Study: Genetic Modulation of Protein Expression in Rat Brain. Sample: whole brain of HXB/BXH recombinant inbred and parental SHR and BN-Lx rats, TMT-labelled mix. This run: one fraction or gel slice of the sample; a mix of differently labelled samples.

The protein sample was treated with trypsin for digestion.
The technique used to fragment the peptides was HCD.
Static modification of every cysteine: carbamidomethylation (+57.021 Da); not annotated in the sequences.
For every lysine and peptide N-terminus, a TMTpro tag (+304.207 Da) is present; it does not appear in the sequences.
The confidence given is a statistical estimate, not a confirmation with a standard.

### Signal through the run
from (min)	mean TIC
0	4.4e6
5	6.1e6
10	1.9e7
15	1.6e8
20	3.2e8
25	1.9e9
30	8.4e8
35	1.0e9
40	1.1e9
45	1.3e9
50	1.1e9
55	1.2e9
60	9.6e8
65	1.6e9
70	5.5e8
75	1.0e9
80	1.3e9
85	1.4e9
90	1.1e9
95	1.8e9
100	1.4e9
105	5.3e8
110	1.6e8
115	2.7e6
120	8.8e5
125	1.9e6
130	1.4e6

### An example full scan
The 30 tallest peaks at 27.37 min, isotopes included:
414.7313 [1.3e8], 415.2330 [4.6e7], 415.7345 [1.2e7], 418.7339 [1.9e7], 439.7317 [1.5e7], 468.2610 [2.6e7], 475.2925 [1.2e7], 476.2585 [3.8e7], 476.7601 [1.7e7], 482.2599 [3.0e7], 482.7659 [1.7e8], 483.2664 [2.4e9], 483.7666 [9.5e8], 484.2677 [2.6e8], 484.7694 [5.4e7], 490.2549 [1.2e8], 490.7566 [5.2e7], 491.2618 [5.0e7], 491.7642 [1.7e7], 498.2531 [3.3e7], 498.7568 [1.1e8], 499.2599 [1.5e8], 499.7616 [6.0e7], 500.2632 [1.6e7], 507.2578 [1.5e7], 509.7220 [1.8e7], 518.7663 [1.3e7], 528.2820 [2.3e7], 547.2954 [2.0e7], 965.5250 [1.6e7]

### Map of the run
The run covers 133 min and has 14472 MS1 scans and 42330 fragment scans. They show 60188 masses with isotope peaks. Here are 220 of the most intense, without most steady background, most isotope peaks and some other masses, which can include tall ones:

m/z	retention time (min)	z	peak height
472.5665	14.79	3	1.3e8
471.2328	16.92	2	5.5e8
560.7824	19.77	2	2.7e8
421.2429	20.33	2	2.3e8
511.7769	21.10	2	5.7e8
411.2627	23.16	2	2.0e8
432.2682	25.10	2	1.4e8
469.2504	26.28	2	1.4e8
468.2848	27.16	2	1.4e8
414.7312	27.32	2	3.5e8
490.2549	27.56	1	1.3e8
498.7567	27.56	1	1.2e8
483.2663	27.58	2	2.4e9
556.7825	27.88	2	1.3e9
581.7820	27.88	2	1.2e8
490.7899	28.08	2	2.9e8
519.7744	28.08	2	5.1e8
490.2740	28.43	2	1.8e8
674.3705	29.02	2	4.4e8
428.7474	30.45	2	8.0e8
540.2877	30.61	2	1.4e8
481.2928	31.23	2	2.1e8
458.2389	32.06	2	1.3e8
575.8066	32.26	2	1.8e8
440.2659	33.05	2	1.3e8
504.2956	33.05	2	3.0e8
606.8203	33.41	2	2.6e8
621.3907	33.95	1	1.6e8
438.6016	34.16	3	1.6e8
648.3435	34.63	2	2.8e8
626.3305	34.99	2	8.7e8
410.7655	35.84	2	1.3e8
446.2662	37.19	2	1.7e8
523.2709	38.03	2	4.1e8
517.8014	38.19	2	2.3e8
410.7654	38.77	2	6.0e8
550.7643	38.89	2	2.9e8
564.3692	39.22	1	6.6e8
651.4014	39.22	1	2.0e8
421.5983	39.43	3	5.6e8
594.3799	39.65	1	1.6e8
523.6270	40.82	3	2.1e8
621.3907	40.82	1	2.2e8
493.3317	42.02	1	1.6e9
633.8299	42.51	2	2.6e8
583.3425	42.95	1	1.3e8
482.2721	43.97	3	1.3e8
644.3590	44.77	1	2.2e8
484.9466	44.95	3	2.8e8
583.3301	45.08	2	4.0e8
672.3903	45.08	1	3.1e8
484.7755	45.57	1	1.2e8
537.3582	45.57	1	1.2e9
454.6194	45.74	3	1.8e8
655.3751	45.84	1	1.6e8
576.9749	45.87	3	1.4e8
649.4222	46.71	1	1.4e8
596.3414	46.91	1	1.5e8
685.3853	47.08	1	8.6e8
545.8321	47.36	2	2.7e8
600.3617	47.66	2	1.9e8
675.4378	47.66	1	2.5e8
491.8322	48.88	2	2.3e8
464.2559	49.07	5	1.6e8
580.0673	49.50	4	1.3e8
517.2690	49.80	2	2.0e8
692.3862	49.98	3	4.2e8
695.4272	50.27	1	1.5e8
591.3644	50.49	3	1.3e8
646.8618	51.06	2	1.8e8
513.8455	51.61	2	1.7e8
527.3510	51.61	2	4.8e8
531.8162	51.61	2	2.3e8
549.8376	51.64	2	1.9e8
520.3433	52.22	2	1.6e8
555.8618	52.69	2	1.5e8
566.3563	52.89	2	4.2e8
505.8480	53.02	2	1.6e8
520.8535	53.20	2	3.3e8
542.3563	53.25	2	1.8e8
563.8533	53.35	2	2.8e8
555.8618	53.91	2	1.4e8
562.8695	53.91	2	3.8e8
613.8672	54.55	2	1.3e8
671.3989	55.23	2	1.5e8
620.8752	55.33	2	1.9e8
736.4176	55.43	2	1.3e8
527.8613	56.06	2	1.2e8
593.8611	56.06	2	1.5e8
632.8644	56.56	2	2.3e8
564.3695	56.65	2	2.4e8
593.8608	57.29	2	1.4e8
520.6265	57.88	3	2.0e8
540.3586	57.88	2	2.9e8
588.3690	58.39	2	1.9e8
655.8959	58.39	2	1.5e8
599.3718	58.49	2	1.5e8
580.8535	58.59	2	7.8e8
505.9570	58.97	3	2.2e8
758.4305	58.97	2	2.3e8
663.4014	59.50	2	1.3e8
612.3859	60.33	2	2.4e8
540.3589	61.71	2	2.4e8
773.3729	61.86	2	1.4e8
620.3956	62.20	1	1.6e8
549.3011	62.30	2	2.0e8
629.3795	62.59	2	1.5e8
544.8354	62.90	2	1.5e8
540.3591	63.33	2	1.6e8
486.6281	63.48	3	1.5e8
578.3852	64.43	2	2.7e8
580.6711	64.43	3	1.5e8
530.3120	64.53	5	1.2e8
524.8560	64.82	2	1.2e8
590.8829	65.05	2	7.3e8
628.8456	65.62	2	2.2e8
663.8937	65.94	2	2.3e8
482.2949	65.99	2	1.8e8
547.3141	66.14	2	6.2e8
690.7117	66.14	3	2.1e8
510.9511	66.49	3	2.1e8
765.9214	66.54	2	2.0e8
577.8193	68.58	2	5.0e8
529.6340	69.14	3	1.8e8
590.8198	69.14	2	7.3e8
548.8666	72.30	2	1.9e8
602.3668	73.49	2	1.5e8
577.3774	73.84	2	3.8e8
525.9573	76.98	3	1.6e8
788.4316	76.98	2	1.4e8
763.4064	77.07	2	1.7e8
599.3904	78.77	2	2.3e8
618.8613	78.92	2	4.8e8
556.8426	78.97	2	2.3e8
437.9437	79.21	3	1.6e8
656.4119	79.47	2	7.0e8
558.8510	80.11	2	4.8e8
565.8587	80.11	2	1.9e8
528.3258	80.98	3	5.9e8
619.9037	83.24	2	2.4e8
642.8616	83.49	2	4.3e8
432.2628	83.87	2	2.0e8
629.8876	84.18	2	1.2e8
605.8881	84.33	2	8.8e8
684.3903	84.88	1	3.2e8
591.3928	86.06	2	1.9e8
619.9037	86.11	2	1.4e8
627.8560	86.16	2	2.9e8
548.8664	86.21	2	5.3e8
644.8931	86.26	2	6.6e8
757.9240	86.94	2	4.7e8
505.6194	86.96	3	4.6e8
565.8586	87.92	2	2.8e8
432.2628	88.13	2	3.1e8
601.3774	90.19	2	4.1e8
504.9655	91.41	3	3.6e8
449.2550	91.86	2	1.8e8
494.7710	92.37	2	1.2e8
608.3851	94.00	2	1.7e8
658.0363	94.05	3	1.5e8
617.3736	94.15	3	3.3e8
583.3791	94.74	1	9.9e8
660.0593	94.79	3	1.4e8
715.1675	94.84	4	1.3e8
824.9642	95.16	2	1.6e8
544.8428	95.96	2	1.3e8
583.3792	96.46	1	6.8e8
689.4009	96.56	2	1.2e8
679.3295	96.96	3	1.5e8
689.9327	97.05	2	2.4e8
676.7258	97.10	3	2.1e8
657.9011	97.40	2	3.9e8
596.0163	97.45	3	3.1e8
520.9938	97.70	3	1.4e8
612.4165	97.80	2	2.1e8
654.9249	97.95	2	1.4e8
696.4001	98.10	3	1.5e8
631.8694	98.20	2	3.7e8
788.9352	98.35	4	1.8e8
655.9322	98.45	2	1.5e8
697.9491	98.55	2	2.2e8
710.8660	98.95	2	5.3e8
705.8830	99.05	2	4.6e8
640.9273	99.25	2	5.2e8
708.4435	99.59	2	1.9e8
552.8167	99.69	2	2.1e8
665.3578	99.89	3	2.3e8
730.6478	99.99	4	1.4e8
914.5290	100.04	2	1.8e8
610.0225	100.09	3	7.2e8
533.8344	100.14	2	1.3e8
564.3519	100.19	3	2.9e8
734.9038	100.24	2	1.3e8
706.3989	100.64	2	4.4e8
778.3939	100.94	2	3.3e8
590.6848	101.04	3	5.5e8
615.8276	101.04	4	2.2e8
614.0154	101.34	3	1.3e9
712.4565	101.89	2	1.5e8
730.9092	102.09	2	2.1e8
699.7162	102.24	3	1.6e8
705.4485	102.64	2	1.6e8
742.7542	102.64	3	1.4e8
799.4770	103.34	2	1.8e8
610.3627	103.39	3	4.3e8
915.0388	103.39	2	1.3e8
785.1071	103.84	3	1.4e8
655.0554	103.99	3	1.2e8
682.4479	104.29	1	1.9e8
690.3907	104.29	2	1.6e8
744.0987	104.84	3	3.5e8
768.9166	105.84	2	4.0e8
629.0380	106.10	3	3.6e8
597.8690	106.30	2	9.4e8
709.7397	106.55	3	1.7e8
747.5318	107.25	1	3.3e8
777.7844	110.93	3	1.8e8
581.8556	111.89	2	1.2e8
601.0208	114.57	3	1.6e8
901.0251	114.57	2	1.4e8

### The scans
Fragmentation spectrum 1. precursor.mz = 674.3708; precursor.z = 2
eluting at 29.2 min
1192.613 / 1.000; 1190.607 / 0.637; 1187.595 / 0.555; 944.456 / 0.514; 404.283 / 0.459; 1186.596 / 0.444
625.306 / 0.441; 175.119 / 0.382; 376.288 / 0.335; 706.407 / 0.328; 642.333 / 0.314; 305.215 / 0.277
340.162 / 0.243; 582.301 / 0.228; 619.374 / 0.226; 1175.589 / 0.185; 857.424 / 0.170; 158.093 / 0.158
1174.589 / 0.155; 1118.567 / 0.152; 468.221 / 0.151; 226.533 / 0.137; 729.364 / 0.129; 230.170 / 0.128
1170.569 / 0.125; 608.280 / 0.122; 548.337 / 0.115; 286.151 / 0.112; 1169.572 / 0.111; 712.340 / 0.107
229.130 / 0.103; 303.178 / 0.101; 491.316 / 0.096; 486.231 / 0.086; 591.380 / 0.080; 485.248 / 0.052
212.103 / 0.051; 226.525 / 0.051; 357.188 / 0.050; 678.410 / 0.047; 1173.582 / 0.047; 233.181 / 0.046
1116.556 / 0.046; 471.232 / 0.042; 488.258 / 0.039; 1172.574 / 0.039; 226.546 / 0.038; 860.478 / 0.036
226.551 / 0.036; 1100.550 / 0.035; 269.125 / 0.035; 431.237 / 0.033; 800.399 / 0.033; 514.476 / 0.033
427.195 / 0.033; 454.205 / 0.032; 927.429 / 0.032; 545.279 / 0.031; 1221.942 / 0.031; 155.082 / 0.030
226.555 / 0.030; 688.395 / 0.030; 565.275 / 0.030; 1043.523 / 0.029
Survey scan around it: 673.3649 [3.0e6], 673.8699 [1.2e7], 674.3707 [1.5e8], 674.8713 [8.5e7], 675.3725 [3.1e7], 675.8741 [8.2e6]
Identified fragments:
int(PG): 155.082
y1-17: 158.093
y1: 175.119
int(PGG): 212.103
y2-17: 286.151
y2: 303.178
cleaved tag: 305.215
int(PGGQ): 340.162
a1: 376.288
b1: 404.283
y3: 431.237
int(PGGQQ): 468.221
y4-17: 471.232
y4: 488.258
b2: 491.316
y5: 545.279
b3: 548.337
a4: 591.380
b4: 619.374
y6-17: 625.306
y6: 642.333
a5: 678.410
b5-18: 688.395
b5: 706.407
y7-17: 712.340
y7: 729.364
y8: 800.399
y9: 857.424
b7: 860.478
y10-17: 927.429
y10: 944.456
Best hit: VSGASPGGQQR, probability 99%
Source protein: Synapsin-1 (Syn1, P09951)

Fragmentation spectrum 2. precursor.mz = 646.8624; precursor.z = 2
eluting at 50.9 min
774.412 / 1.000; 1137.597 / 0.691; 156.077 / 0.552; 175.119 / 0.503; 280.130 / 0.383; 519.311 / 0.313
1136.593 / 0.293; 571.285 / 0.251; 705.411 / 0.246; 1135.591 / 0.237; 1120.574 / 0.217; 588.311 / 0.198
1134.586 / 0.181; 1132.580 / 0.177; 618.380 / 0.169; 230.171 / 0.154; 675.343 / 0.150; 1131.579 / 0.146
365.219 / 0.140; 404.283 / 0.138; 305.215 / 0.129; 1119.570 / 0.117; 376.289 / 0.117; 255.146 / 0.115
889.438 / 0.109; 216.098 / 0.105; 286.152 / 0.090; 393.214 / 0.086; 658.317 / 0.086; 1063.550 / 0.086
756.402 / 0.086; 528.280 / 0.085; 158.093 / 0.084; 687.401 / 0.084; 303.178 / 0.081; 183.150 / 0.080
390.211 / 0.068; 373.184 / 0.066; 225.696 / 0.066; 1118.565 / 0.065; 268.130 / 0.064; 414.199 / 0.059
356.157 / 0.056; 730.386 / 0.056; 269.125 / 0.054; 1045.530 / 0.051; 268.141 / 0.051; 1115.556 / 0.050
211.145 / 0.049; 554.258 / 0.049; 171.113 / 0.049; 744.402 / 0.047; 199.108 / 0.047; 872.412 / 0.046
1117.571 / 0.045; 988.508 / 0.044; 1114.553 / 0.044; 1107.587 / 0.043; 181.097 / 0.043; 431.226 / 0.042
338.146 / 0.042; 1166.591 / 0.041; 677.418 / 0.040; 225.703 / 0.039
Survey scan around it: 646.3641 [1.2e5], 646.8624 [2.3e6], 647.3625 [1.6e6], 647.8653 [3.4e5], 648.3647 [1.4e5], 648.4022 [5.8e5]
Identified fragments:
y1-17: 158.093
int(PT-28): 171.113
y1: 175.119
int(PT-18): 181.097
int(PT): 199.108
int(SQ): 216.098
y2-17: 286.152
y2: 303.178
cleaved tag: 305.215
y3-17: 373.184
a1: 376.289
y3: 390.211
b1: 404.283
int(PTSQ): 414.199
b2: 519.311
y5-17: 571.285
y5: 588.311
b3: 618.380
y6-17: 658.317
y6: 675.343
a4: 677.418
b4-18: 687.401
b4: 705.411
y7-18: 756.402
y7: 774.412
y8-17: 872.412
y8: 889.438
Best hit: VDVSPTSQR, probability 99%
Source protein: Aconitate hydratase, mitochondrial (Aco2, Q9ER34)

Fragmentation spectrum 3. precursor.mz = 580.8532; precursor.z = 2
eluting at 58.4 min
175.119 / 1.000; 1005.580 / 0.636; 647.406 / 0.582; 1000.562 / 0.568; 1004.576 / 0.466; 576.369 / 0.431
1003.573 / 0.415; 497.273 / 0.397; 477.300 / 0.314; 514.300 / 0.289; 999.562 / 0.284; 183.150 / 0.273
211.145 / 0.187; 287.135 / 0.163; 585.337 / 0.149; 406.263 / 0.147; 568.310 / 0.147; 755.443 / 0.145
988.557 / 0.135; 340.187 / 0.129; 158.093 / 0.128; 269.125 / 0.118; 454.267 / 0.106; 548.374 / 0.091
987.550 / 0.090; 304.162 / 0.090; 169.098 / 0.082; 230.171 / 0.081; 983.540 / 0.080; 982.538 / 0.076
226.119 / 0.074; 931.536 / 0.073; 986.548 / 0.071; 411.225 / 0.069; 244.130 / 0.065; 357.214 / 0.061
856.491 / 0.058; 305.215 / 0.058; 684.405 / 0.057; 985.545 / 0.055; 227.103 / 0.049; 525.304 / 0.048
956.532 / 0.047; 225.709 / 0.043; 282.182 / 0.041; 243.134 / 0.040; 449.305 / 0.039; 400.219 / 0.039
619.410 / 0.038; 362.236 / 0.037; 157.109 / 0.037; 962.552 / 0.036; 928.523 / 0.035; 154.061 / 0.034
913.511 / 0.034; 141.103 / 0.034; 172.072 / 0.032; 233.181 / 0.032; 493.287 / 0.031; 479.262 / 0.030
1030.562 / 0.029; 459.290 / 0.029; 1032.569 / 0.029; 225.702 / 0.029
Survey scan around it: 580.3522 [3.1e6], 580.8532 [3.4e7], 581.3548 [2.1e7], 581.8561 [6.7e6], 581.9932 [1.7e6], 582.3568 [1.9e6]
Identified fragments:
int(AP-28): 141.103
y1-18: 157.109
y1-17: 158.093
int(AP): 169.098
y1: 175.119
int(PI-28): 183.150
int(PI): 211.145
int(IE): 243.134
int(API): 282.182
y2-17: 287.135
y2: 304.162
cleaved tag: 305.215
int(PIE): 340.187
y3-17: 400.219
b1: 406.263
int(APIE): 411.225
a2: 449.305
b2-18: 459.290
b2: 477.300
y4-17: 497.273
y4: 514.300
a3: 548.374
y5-17: 568.310
b3: 576.369
y5: 585.337
a4: 619.410
b4: 647.406
y6: 684.405
y7: 755.443
Best hit: TAVAPIER, probability 99%
Source protein: ADP/ATP translocase 1 (Slc25a4, Q05962) (or a close relative)

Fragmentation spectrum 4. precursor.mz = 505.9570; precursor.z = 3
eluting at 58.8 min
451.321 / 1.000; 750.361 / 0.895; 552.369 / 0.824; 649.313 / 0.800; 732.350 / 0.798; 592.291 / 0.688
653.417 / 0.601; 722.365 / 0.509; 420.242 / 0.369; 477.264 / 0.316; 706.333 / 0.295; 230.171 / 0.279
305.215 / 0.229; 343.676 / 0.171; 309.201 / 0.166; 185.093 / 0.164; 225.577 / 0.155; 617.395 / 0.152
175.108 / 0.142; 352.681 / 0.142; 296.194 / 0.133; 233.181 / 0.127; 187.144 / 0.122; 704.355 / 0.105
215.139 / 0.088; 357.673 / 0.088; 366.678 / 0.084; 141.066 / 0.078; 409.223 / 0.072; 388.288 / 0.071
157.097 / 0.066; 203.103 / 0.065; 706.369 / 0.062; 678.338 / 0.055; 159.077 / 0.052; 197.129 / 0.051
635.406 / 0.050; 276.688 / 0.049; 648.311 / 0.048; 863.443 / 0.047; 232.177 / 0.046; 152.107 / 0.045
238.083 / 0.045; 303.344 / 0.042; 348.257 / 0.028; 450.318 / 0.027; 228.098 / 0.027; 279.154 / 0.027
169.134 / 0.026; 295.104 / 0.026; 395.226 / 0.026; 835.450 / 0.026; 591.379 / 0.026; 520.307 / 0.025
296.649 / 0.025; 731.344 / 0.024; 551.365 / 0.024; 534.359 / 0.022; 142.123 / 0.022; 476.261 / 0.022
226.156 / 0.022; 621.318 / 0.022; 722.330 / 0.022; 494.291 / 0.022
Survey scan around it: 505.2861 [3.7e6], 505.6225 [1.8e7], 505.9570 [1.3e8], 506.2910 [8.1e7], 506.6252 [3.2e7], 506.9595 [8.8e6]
Identified fragments:
int(GT-18): 141.066
int(GT): 159.077
int(TT-28): 175.108
int(TT-18): 185.093
int(TI-28): 187.144
int(TI-18): 197.129
int(TT): 203.103
int(TI): 215.139
y2^2+: 276.688
cleaved tag: 305.215
b1: 420.242
y1: 451.321
b2: 477.264
y7^2+: 520.307
y2-18: 534.359
y2: 552.369
b3: 592.291
a4: 621.318
y3-18: 635.406
b4: 649.313
y3: 653.417
a5: 722.365
b5-18: 732.350
b5: 750.361
a6: 835.450
b6: 863.443
Best hit: DGDGTITTK, probability 99%
Source protein: Calmodulin-1 (Calm1, P0DP29)

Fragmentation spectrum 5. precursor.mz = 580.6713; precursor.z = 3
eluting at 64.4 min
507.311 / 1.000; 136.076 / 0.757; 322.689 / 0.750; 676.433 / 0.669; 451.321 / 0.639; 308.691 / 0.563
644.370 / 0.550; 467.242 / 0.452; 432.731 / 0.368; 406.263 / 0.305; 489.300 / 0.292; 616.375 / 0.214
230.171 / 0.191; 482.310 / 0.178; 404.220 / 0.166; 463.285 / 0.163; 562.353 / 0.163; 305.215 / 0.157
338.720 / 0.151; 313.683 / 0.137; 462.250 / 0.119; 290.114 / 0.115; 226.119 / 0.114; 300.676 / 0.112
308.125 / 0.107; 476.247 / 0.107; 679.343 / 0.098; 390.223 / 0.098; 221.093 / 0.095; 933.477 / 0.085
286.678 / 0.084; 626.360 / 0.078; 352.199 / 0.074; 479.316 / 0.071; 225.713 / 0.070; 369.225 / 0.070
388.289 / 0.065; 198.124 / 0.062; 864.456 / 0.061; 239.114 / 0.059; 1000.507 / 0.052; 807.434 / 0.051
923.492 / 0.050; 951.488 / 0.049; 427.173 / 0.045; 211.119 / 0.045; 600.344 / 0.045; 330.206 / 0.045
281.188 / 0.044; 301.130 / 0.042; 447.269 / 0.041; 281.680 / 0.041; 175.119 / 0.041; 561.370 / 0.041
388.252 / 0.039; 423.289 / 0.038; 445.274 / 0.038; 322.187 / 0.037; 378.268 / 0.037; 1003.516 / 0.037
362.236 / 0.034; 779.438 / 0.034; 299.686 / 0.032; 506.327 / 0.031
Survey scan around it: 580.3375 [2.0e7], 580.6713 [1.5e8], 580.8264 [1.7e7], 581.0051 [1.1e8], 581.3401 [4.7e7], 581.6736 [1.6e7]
Identified fragments:
Y immonium: 136.076
int(PQ-28): 198.124
int(TH-28): 211.119
int(YG): 221.093
int(PQ): 226.119
int(TH): 239.114
y2-17^2+: 281.680
int(YGS-18): 290.114
int(HY): 301.130
cleaved tag: 305.215
int(YGS): 308.125
b3-18^2+: 313.683
b3^2+: 322.689
y3-17^2+: 330.206
y3^2+: 338.720
a1: 378.268
b4^2+: 404.220
b1: 406.263
b5^2+: 432.731
y1: 451.321
b6-18^2+: 467.242
b6^2+: 476.247
a2: 479.316
b2-18: 489.300
b2: 507.311
y2-18: 561.370
y2-17: 562.353
a3: 616.375
b3-18: 626.360
b3: 644.370
y3: 676.433
a4: 779.438
b4: 807.434
b5: 864.456
a6: 923.492
b6-18: 933.477
b6: 951.488
Best hit: TTHYGSLPQK, probability 99%
Source protein: Myelin basic protein (Mbp, P02688)

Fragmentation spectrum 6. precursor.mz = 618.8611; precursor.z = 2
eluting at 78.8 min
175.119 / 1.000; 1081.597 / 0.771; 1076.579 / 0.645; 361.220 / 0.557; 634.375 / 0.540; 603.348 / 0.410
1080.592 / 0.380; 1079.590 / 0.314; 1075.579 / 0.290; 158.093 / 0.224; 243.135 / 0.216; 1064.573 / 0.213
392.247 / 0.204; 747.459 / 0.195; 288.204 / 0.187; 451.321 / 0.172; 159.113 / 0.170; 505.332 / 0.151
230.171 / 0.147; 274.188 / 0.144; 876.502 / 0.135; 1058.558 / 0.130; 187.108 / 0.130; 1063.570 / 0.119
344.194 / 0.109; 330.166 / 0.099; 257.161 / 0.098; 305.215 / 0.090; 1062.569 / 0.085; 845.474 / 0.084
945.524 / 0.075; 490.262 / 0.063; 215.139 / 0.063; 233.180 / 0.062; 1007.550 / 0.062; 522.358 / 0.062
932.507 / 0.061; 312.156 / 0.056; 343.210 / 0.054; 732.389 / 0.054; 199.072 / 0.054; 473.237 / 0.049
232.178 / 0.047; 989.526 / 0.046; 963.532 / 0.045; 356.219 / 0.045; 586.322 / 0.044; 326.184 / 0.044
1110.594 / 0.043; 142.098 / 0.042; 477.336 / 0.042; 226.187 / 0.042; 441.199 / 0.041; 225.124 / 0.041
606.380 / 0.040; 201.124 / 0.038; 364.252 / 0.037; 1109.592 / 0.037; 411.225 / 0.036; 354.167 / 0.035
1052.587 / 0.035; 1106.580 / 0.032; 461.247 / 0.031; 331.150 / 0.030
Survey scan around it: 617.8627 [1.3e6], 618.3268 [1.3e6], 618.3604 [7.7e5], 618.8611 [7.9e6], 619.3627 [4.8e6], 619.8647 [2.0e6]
Identified fragments:
y1-17: 158.093
int(SV-28): 159.113
y1: 175.119
int(SV): 187.108
int(IE-28): 215.139
int(IE-18): 225.124
int(IE): 243.135
y2-17: 257.161
y2: 274.188
cleaved tag: 305.215
int(LES-18): 312.156
int(LES): 330.166
y3-18: 343.210
y3-17: 344.194
int(IEL): 356.219
y3: 361.220
a1: 364.252
b1: 392.247
y4-17: 473.237
a2: 477.336
y4: 490.262
b2: 505.332
y5-17: 586.322
y5: 603.348
a3: 606.380
b3: 634.375
y6: 732.389
b4: 747.459
y7: 845.474
b5: 876.502
b6-18: 945.524
b6: 963.532
Best hit: SIELESVR, probability 99%
Source protein: Neurofilament medium polypeptide (Nefm, P12839)

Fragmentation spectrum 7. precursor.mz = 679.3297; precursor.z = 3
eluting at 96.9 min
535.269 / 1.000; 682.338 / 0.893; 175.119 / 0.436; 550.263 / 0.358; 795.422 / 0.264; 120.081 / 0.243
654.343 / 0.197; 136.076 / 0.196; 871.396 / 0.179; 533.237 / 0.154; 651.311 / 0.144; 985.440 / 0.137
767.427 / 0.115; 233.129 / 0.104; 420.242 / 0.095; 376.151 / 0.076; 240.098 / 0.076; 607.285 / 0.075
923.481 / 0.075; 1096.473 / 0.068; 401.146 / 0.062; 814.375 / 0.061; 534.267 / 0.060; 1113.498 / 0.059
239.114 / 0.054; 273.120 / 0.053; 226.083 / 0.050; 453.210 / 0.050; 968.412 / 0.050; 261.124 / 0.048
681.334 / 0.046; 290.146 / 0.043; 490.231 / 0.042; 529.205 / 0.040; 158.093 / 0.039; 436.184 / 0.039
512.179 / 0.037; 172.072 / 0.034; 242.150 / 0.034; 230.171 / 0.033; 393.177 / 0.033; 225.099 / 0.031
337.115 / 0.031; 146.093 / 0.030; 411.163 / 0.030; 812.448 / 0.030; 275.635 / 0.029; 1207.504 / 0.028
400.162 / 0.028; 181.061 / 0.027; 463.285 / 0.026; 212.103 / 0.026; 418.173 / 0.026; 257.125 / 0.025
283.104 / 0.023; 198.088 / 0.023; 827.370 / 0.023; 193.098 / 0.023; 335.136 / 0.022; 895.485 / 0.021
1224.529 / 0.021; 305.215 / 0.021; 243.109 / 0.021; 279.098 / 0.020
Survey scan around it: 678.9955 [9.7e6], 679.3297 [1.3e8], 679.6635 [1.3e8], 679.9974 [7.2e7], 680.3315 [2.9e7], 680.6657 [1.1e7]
Identified fragments:
F immonium: 120.081
Y immonium: 136.076
y1-17: 158.093
int(NG): 172.072
y1: 175.119
int(PY-28): 233.129
int(LQ): 242.150
int(QN): 243.109
int(QQ): 257.125
int(PY): 261.124
y2-17: 273.120
y4^2+: 275.635
int(YD): 279.098
y2: 290.146
cleaved tag: 305.215
int(NGY): 335.136
int(PYD): 376.151
b1: 420.242
y3-17: 436.184
y3: 453.210
y4-17: 533.237
b2: 535.269
y4: 550.263
y5: 651.311
a3: 654.343
b3: 682.338
a4: 767.427
b4: 795.422
y6: 814.375
y7: 871.396
a5: 895.485
b5: 923.481
y8-17: 968.412
y8: 985.440
y9-17: 1096.473
y9: 1113.498
y10-17: 1224.529
Best hit: DDFLQQNGYTPYDR, probability 99%
Source protein: V-type proton ATPase catalytic subunit A (Atp6v1a, A0A1W2Q641)

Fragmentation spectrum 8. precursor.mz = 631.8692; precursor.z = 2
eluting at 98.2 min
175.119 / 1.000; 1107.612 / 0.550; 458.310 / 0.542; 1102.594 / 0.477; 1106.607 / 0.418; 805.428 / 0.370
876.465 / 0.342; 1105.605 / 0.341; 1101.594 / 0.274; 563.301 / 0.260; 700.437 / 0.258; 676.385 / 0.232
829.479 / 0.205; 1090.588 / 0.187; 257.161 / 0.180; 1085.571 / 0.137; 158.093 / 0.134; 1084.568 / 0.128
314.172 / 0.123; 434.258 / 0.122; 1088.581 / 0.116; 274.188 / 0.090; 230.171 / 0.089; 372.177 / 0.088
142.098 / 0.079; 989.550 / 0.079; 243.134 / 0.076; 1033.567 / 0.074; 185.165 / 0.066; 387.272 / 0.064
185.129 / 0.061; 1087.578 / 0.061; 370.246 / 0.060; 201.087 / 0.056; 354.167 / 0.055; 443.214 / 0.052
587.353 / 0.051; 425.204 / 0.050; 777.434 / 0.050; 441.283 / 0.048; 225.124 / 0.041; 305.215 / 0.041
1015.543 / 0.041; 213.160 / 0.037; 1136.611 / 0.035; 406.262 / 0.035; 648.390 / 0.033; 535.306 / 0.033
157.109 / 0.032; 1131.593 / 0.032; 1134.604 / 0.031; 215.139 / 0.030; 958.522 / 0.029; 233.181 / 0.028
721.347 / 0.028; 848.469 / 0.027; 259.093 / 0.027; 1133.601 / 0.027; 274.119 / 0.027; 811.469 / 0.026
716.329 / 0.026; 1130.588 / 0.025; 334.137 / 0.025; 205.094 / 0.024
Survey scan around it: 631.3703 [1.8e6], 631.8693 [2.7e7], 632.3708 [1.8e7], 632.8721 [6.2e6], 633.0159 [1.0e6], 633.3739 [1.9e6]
Identified fragments:
y1-18: 157.109
y1-17: 158.093
y1: 175.119
int(AL): 185.129
int(LV-28): 185.165
int(EA): 201.087
int(LV): 213.160
int(EL-28): 215.139
int(EL-18): 225.124
int(EL): 243.134
y2-17: 257.161
y2: 274.188
cleaved tag: 305.215
int(LEA): 314.172
int(ELE-18): 354.167
y3-17: 370.246
int(ELE): 372.177
y3: 387.272
a1: 406.262
b1: 434.258
y4-17: 441.283
int(ELEA): 443.214
y4: 458.310
a2: 535.306
b2: 563.301
y5: 587.353
a3: 648.390
b3: 676.385
y6: 700.437
a4: 777.434
b4: 805.428
y7-18: 811.469
y7: 829.479
a5: 848.469
b5: 876.465
b6: 989.550
Best hit: EELEALVR, probability 85% or EELEAIVR, probability 15%
I/L variants: identical fragment masses.
Source protein: Dihydropyrimidinase-related protein 4 (Dpysl4, Q62951)

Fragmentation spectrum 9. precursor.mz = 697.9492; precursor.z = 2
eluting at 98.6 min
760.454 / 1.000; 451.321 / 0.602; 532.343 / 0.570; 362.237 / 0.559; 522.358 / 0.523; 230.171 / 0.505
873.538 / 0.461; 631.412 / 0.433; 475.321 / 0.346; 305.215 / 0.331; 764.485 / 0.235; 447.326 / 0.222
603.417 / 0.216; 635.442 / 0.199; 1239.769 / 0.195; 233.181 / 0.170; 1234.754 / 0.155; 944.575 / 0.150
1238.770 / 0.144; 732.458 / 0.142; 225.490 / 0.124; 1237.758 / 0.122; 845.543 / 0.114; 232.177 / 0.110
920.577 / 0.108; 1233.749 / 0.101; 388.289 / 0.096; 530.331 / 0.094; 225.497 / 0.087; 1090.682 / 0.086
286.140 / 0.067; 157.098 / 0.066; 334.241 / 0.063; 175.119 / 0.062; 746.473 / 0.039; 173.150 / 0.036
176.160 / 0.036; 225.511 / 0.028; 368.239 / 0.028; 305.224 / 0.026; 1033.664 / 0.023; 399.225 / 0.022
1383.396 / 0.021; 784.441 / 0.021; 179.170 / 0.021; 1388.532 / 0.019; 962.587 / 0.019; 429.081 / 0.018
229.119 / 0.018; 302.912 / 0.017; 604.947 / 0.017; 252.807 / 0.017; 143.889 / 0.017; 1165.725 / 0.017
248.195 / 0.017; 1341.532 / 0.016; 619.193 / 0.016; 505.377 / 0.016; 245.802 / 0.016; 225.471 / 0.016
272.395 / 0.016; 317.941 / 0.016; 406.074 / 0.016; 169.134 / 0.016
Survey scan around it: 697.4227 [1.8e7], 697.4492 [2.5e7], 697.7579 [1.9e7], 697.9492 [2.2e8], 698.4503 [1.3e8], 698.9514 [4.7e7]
Identified fragments:
int(GV): 157.098
int(VE): 229.119
int(GVE): 286.140
cleaved tag: 305.215
a1: 334.241
b1: 362.237
int(LGVE): 399.225
a2: 447.326
y1: 451.321
b2: 475.321
y2: 522.358
b3: 532.343
a4: 603.417
b4: 631.412
y3: 635.442
a5: 732.458
y4-18: 746.473
b5: 760.454
y4: 764.485
y5-18: 845.543
b6: 873.538
y6: 920.577
b7: 944.575
y7: 1033.664
Best hit: GLGVEIAK, probability 99%
Source protein: Ubiquitin-like modifier-activating enzyme 1 (Uba1, Q5U300)

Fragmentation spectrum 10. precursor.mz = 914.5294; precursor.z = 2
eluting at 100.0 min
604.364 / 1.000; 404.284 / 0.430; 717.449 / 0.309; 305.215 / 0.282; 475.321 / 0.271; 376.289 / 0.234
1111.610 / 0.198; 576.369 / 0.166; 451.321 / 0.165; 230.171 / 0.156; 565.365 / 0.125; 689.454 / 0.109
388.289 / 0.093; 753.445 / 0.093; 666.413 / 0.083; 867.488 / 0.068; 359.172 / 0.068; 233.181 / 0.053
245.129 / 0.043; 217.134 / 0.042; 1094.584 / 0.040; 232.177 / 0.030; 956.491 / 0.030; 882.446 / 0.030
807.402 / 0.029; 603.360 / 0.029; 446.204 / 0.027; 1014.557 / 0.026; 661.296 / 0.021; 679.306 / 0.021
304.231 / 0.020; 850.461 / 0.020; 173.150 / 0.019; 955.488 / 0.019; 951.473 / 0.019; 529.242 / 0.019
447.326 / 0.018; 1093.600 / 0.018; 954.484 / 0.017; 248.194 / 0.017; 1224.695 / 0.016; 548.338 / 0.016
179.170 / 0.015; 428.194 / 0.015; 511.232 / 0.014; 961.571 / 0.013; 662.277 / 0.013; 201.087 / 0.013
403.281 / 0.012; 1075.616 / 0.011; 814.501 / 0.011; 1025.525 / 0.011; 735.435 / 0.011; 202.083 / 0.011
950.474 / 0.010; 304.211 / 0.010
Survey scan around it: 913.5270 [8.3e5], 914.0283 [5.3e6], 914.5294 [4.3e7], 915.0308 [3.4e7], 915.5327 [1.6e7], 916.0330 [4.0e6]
Identified fragments:
int(AE): 201.087
int(NS): 202.083
int(PF-28): 217.134
int(PF): 245.129
cleaved tag: 305.215
int(PFN): 359.172
a1: 376.289
b1: 404.284
int(PFNS): 446.204
a2: 447.326
y1: 451.321
b2: 475.321
y2-17: 548.338
y2: 565.365
a3: 576.369
b3: 604.364
int(PFNSTN): 661.296
y3: 666.413
a4: 689.454
b4: 717.449
y4-18: 735.435
y4: 753.445
b5: 814.501
y5-17: 850.461
y5: 867.488
b6: 961.571
y6: 1014.557
b7: 1075.616
y7-18: 1093.600
y7-17: 1094.584
y7: 1111.610
y8: 1224.695
Best hit: VAEIPFNSTNK, probability 99%
Source protein: Sodium/potassium-transporting ATPase subunit alpha-2 (Atp1a2, P06686) (or a close relative)

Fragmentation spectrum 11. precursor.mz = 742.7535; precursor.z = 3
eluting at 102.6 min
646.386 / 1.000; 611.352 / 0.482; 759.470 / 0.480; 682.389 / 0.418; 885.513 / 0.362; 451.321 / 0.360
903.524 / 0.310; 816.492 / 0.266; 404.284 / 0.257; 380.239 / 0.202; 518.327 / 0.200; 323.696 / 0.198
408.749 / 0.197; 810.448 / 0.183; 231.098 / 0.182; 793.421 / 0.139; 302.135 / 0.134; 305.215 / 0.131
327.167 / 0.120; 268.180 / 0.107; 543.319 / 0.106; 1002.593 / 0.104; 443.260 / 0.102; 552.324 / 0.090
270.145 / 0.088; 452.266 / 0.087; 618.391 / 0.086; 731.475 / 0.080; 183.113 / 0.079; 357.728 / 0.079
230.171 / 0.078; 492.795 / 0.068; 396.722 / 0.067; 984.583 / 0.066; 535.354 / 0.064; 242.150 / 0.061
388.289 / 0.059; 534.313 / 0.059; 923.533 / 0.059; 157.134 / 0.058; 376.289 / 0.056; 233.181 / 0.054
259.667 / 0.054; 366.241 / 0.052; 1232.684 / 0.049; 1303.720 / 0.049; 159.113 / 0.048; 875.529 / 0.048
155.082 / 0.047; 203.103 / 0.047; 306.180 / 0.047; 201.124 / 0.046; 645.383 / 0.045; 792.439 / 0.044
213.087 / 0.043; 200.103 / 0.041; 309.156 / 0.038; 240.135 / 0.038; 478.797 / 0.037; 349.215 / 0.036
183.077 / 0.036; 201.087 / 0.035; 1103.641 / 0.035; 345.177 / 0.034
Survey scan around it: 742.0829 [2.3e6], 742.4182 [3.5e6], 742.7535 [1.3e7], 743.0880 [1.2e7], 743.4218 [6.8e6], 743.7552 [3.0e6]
Identified fragments:
int(EA-18): 183.077
int(VT-18): 183.113
int(QA): 200.103
int(EA): 201.087
int(VT): 201.124
int(TE-28): 203.103
int(TE-18): 213.087
int(TE): 231.098
int(QI): 242.150
int(TEA): 302.135
cleaved tag: 305.215
y2^2+: 306.180
int(GSVT): 345.177
a1: 376.289
b1: 404.284
y1: 451.321
b2: 518.327
y2: 611.352
a3: 618.391
b3: 646.386
y3: 682.389
a4: 731.475
b4: 759.470
y4-18: 792.439
y4-17: 793.421
y4: 810.448
b5: 816.492
a6: 875.529
b6-18: 885.513
b6: 903.524
y5: 923.533
b7-18: 984.583
b7: 1002.593
b8: 1103.641
b9: 1232.684
b10: 1303.720
Best hit: VNQIGSVTEAIQACK, probability 99%
Source protein: Gamma-enolase (Eno2, P07323)

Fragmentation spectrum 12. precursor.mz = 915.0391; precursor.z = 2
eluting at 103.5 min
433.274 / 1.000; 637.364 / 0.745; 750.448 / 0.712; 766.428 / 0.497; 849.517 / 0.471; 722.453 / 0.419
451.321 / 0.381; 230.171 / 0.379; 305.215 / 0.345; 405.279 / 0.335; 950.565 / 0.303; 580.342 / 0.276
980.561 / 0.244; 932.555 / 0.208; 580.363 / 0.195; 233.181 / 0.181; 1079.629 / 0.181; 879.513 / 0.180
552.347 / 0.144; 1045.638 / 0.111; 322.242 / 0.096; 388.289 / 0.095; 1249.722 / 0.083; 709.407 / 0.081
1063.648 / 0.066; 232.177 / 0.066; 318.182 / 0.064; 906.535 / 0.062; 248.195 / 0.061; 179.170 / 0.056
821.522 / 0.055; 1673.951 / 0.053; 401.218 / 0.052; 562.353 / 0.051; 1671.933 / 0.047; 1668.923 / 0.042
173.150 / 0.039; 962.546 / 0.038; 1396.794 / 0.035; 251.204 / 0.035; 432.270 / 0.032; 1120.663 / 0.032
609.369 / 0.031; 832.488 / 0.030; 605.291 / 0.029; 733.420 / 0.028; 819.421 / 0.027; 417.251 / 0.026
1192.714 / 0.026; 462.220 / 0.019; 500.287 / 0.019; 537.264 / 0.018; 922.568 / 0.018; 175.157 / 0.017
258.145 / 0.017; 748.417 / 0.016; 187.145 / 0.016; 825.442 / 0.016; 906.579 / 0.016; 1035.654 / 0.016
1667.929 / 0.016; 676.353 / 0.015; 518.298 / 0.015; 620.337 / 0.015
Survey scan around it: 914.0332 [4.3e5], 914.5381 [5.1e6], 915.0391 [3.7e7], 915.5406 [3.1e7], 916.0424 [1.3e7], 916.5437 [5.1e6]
Identified fragments:
cleaved tag: 305.215
int(FGI): 318.182
a1: 405.279
int(FGIV): 417.251
b1: 433.274
y1: 451.321
a2: 552.347
y2-18: 562.353
b2: 580.342
y2: 580.363
a3: 609.369
b3-17: 620.337
b3: 637.364
y3: 709.407
a4: 722.453
b4-17: 733.420
y4-18: 748.417
b4: 750.448
y4: 766.428
a5: 821.522
b5-17: 832.488
b5: 849.517
y5: 879.513
a6: 922.568
b6-18: 932.555
b6: 950.565
y6-18: 962.546
y6: 980.561
a7: 1035.654
b7-18: 1045.638
b7: 1063.648
y7: 1079.629
b8: 1120.663
y8: 1192.714
b9: 1249.722
y10: 1396.794
Best hit: QFGIVTIGEEK, probability 99%
Source protein: Neuronal membrane glycoprotein M6-a (Gpm6a, Q812E9)

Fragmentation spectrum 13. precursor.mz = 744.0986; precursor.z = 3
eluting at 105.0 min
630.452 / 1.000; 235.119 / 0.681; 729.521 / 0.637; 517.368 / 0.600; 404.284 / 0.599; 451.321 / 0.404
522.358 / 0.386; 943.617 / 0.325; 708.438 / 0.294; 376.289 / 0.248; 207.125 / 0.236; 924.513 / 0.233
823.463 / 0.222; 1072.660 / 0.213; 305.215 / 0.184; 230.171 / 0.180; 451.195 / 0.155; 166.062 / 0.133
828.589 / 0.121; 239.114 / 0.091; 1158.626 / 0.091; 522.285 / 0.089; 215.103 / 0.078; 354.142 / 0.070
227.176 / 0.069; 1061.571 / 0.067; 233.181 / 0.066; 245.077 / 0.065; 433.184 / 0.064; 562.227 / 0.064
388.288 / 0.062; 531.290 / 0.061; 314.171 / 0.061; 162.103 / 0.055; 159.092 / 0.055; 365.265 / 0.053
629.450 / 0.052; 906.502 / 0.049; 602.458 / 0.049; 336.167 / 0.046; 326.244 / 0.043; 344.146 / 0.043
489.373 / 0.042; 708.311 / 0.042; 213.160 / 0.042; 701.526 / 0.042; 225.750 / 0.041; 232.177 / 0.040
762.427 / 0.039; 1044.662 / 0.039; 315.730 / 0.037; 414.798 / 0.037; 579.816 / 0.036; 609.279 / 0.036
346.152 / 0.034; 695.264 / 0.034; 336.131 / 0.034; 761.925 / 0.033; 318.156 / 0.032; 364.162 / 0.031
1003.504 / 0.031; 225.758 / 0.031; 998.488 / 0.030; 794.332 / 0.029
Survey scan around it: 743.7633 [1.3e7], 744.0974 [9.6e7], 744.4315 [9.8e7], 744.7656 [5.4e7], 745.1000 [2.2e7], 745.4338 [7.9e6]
Identified fragments:
W immonium: 159.092
int(PH-28): 207.125
int(LV): 213.160
int(VD): 215.103
int(LL): 227.176
int(PH): 235.119
int(HT): 239.114
int(DE): 245.077
cleaved tag: 305.215
int(VVD): 314.171
int(PHT-18): 318.156
int(LLV): 326.244
int(HTD-18): 336.131
int(PHT): 336.167
int(VDE): 344.146
int(EPH-18): 346.152
int(HTD): 354.142
int(EPH): 364.162
a1: 376.289
b1: 404.284
int(PHTD): 451.195
y1: 451.321
a2: 489.373
b2: 517.368
y6-18^2+: 522.285
y2: 522.358
y6^2+: 531.290
y7^2+: 579.816
a3: 602.458
b3: 630.452
a4: 701.526
int(PHTDWA): 708.311
y3: 708.438
b4: 729.521
b11^2+: 761.925
b11^2+ M+1: 762.427
y4: 823.463
b5: 828.589
y5-18: 906.502
y5: 924.513
b6: 943.617
a7: 1044.662
y6: 1061.571
b7: 1072.660
y7: 1158.626
Best hit: VLLVVDEPHTDWAK, probability 99%
Source protein: Synapsin-2 (Syn2, Q63537)

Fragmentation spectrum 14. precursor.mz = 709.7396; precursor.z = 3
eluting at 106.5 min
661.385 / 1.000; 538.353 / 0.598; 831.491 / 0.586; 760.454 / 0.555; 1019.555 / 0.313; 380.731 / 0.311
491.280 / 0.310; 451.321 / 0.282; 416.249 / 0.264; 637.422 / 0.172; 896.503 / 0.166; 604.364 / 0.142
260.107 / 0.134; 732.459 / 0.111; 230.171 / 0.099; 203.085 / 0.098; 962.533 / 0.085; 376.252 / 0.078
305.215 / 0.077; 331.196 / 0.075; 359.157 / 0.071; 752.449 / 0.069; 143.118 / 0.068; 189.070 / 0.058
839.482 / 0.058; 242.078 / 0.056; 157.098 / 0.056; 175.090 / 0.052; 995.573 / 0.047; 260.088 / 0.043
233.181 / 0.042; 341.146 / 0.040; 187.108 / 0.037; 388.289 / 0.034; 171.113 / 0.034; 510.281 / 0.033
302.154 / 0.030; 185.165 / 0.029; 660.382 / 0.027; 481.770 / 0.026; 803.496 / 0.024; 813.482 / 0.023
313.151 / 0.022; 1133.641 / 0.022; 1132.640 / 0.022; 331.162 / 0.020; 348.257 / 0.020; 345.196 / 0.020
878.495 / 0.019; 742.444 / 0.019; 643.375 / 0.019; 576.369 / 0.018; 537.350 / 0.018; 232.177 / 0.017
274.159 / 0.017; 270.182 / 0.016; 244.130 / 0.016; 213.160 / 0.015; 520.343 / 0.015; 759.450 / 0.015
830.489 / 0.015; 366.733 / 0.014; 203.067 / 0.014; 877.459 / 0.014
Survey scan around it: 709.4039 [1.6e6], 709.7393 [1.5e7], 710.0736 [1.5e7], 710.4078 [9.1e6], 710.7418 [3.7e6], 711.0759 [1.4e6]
Identified fragments:
int(IG-28): 143.118
int(GV): 157.098
int(IG): 171.113
int(AM-28): 175.090
int(IV-28): 185.165
int(VS): 187.108
int(MG): 189.070
int(SD): 203.067
int(AM): 203.085
int(IV): 213.160
int(GSD-18): 242.078
int(VGS): 244.130
int(GSD): 260.088
int(AMG): 260.107
int(IGV): 270.182
int(VAM): 302.154
cleaved tag: 305.215
a1: 348.257
int(VGSD): 359.157
b1: 376.252
y1: 451.321
b2: 491.280
y2-18: 520.343
y2: 538.353
a3: 576.369
b3: 604.364
y3: 637.422
b4-18: 643.375
b4: 661.385
a5: 732.459
b5-18: 742.444
y4: 752.449
b5: 760.454
a6: 803.496
b6-18: 813.482
b6: 831.491
y5: 839.482
y6-18: 878.495
y6: 896.503
b7: 962.533
y7: 995.573
b8: 1019.555
b9: 1132.640
b9 M+1: 1133.641
Best hit: ADIGVAMGIVGSDVSK, probability 99%
Source protein: Sodium/potassium-transporting ATPase subunit alpha-1 (Atp1a1, P06685)

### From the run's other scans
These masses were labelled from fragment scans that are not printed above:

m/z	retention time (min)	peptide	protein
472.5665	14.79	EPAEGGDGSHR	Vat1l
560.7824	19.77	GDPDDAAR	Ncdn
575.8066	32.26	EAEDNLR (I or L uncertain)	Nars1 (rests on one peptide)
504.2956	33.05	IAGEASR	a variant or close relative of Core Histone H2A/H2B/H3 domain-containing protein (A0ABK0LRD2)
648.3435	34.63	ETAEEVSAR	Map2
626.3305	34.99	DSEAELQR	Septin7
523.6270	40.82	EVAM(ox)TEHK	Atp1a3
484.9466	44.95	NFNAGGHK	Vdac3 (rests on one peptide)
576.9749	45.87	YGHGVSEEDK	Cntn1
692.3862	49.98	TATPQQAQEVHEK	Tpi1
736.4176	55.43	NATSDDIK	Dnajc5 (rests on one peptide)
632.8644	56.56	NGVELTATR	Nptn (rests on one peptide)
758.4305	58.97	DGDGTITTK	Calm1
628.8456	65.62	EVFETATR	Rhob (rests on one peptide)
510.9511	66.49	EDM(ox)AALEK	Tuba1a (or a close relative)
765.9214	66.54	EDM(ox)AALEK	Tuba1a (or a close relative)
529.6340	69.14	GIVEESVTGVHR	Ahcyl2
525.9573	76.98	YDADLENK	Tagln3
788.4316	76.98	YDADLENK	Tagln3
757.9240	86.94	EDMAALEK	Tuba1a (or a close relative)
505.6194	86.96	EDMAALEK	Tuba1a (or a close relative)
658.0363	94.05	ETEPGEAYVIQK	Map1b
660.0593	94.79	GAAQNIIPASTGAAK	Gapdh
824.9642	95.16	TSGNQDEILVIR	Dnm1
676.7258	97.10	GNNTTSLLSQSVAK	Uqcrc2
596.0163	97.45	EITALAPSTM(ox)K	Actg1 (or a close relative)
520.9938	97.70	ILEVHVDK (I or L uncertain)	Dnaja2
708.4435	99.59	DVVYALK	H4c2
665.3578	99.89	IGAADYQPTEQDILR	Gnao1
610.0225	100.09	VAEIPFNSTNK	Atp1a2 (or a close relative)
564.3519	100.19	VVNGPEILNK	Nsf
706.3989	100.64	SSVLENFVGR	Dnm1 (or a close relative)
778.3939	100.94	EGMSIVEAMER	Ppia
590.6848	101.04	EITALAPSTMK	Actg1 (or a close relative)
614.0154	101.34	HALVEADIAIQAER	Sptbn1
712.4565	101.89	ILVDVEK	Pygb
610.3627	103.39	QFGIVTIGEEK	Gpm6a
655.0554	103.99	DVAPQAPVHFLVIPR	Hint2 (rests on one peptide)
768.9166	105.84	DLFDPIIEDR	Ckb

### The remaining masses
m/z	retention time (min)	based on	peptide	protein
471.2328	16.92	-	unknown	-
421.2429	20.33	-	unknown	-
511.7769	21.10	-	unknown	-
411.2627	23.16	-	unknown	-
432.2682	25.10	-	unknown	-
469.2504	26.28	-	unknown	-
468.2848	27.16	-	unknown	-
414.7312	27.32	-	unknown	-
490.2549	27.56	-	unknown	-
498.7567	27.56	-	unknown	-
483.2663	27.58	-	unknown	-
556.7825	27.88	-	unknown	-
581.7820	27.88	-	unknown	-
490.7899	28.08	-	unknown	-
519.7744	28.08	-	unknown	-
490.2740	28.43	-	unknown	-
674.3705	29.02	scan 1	VSGASPGGQQR	Syn1
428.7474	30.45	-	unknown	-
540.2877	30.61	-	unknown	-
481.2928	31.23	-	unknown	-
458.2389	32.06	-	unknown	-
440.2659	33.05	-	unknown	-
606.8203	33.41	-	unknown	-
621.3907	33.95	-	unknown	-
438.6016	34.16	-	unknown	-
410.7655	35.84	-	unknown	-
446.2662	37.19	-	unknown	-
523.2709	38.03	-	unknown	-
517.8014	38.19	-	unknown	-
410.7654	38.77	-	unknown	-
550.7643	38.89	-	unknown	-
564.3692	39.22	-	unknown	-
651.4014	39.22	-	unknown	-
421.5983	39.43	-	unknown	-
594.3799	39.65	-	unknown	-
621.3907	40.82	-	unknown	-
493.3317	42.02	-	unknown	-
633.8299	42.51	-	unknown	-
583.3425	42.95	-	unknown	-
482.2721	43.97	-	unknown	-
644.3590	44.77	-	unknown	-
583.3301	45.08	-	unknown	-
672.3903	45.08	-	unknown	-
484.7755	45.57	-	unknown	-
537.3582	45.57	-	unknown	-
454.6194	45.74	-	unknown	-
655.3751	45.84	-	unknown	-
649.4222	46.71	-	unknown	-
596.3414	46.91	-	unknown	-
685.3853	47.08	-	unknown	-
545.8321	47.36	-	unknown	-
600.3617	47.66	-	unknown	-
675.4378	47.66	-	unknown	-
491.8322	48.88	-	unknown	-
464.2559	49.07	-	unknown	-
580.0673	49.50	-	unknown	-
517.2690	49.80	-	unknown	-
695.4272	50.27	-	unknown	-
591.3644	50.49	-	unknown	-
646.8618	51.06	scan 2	VDVSPTSQR	Aco2
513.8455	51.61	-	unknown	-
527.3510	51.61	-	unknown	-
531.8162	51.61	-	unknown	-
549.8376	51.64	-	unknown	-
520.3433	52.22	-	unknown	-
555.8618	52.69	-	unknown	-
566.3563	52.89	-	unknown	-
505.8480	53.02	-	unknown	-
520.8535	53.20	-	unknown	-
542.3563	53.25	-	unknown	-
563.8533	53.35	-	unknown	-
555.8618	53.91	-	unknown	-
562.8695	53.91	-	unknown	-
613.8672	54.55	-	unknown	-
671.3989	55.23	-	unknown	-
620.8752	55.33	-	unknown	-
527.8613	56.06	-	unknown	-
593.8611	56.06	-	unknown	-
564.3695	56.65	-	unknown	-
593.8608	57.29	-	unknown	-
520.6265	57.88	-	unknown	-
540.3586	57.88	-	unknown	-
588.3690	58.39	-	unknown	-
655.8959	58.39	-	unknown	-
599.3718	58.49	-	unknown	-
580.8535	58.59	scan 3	TAVAPIER	Slc25a4 (or a close relative)
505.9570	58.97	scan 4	DGDGTITTK	Calm1
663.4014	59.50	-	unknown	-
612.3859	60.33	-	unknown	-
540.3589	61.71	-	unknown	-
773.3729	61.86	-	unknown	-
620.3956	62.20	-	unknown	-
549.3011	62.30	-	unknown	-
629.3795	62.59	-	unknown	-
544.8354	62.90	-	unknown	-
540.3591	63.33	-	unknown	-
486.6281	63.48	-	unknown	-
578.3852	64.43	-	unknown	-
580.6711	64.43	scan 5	TTHYGSLPQK	Mbp
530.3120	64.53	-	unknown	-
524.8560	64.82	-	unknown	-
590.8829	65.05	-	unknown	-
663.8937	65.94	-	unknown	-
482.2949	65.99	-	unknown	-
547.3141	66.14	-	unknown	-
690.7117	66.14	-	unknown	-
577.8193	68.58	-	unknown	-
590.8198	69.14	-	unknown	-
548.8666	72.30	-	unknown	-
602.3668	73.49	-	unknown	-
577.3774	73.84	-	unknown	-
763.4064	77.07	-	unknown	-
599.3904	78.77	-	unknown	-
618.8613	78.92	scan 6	SIELESVR	Nefm
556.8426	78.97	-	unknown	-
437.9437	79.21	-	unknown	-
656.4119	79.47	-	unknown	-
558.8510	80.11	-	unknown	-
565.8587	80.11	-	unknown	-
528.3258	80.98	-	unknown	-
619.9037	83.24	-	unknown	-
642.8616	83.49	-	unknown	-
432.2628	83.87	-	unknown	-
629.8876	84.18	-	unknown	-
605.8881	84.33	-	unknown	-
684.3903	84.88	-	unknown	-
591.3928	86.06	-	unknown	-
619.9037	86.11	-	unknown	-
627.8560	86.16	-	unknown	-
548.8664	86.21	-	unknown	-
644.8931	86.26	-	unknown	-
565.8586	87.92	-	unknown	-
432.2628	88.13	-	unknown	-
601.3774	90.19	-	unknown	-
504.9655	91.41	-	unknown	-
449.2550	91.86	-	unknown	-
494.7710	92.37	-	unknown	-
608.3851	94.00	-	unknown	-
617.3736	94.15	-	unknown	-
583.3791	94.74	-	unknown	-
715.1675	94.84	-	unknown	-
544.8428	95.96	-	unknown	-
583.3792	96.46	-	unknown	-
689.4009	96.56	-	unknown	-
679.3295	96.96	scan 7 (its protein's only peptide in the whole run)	DDFLQQNGYTPYDR	Atp6v1a (rests on one peptide)
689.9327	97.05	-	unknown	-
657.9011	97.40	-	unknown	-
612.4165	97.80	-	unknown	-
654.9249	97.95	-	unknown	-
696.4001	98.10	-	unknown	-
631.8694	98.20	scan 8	EELEALVR	Dpysl4
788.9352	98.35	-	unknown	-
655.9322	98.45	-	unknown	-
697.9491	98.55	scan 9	GLGVEIAK	Uba1
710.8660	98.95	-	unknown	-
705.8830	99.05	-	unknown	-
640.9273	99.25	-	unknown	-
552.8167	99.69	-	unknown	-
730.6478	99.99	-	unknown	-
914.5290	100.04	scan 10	VAEIPFNSTNK	Atp1a2 (or a close relative)
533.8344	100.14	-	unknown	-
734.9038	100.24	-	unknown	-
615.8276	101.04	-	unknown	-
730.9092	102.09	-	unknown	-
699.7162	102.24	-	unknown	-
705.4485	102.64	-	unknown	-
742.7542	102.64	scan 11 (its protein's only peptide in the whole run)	VNQIGSVTEAIQACK	Eno2 (rests on one peptide)
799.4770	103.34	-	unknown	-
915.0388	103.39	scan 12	QFGIVTIGEEK	Gpm6a
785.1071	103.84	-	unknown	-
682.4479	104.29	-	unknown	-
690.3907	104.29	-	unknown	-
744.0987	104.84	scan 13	VLLVVDEPHTDWAK	Syn2
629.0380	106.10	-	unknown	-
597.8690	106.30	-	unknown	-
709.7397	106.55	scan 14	ADIGVAMGIVGSDVSK	Atp1a1
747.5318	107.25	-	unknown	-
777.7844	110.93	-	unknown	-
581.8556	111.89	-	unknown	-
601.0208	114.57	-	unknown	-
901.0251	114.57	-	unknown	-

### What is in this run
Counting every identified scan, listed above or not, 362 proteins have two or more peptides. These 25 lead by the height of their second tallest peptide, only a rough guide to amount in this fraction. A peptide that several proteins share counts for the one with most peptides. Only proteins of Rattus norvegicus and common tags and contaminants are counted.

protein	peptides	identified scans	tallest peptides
Dynamin-1 (Dnm1, P21575)	4	11	4.4e8 1.6e8 5.1e7
Tubulin alpha-1A chain (Tuba1a, P68370) (or a close relative)	4	170	4.7e8 1.1e8 1.7e7
Spectrin beta chain (Sptbn1, A6JQC5)	10	38	1.3e9 1.1e8 4.3e7
Heat shock cognate 71 kDa protein (Hspa8, P63018)	4	17	2.3e8 1.1e8 7.8e6
Sodium/potassium-transporting ATPase subunit alpha-2 (Atp1a2, P06686)	3	17	7.2e8 9.9e7 9.1e5
Myelin basic protein (Mbp, P02688)	4	10	1.5e8 9.3e7 4.6e7
Microtubule-associated protein 2 (Map2, P15146)	6	17	2.8e8 8.3e7 1.1e7
Adenosylhomocysteinase-like 2 (Ahcyl2, A0A8I6ABA9)	2	9	1.8e8 7.8e7
Protein phosphatase 3 catalytic subunit alpha (Ppp3ca, P63329)	2	7	9.8e7 6.1e7
ATP synthase F(1) complex catalytic subunit beta, mitochondrial (Atp5f1b, P10719)	5	21	7.3e7 5.8e7 4.0e7
Synapsin-2 (Syn2, Q63537)	4	21	3.5e8 5.8e7 2.9e7
Hexokinase-1 (Hk1, P05708)	3	11	6.2e7 5.8e7 5.5e5
Vesicle-fusing ATPase (Nsf, Q9QUL6)	3	12	2.9e8 5.4e7 5.1e7
ADP/ATP translocase 1 (Slc25a4, Q05962)	3	13	7.8e8 5.2e7 5.1e7
RCG49687, isoform CRA_e (rCG_49687, A6K2I5)	2	9	8.0e7 5.0e7
Heat shock 70 kDa protein 4 (Hspa4, O88600)	3	8	5.1e7 4.9e7 3.2e6
Large ribosomal subunit protein eL8 (Rpl7a, P62425)	2	4	1.1e8 4.6e7
Spectrin alpha chain, non-erythrocytic 1 (Sptan1, P16086)	10	22	9.1e7 4.2e7 3.8e7
Microtubule-associated protein 6 (Map6, Q63560)	6	12	4.8e7 4.1e7 3.2e7
Septin-7 (Septin7, Q9WVC0)	2	16	8.7e8 3.6e7
Sodium/calcium exchanger 2 (Slc8a2, P48768)	2	9	5.6e7 3.6e7
Creatine kinase B-type (Ckb, P07335)	3	5	4.0e8 3.5e7 0
Secernin-1 (Scrn1, Q6AY84)	2	13	5.2e7 3.4e7
Microtubule-associated protein 1A (Map1a, P34926)	5	15	3.9e7 3.2e7 1.4e7
Oxidation resistance protein 1 (Oxr1, A0A0G2K7Y2)	5	8	3.2e7 3.0e7 1.2e7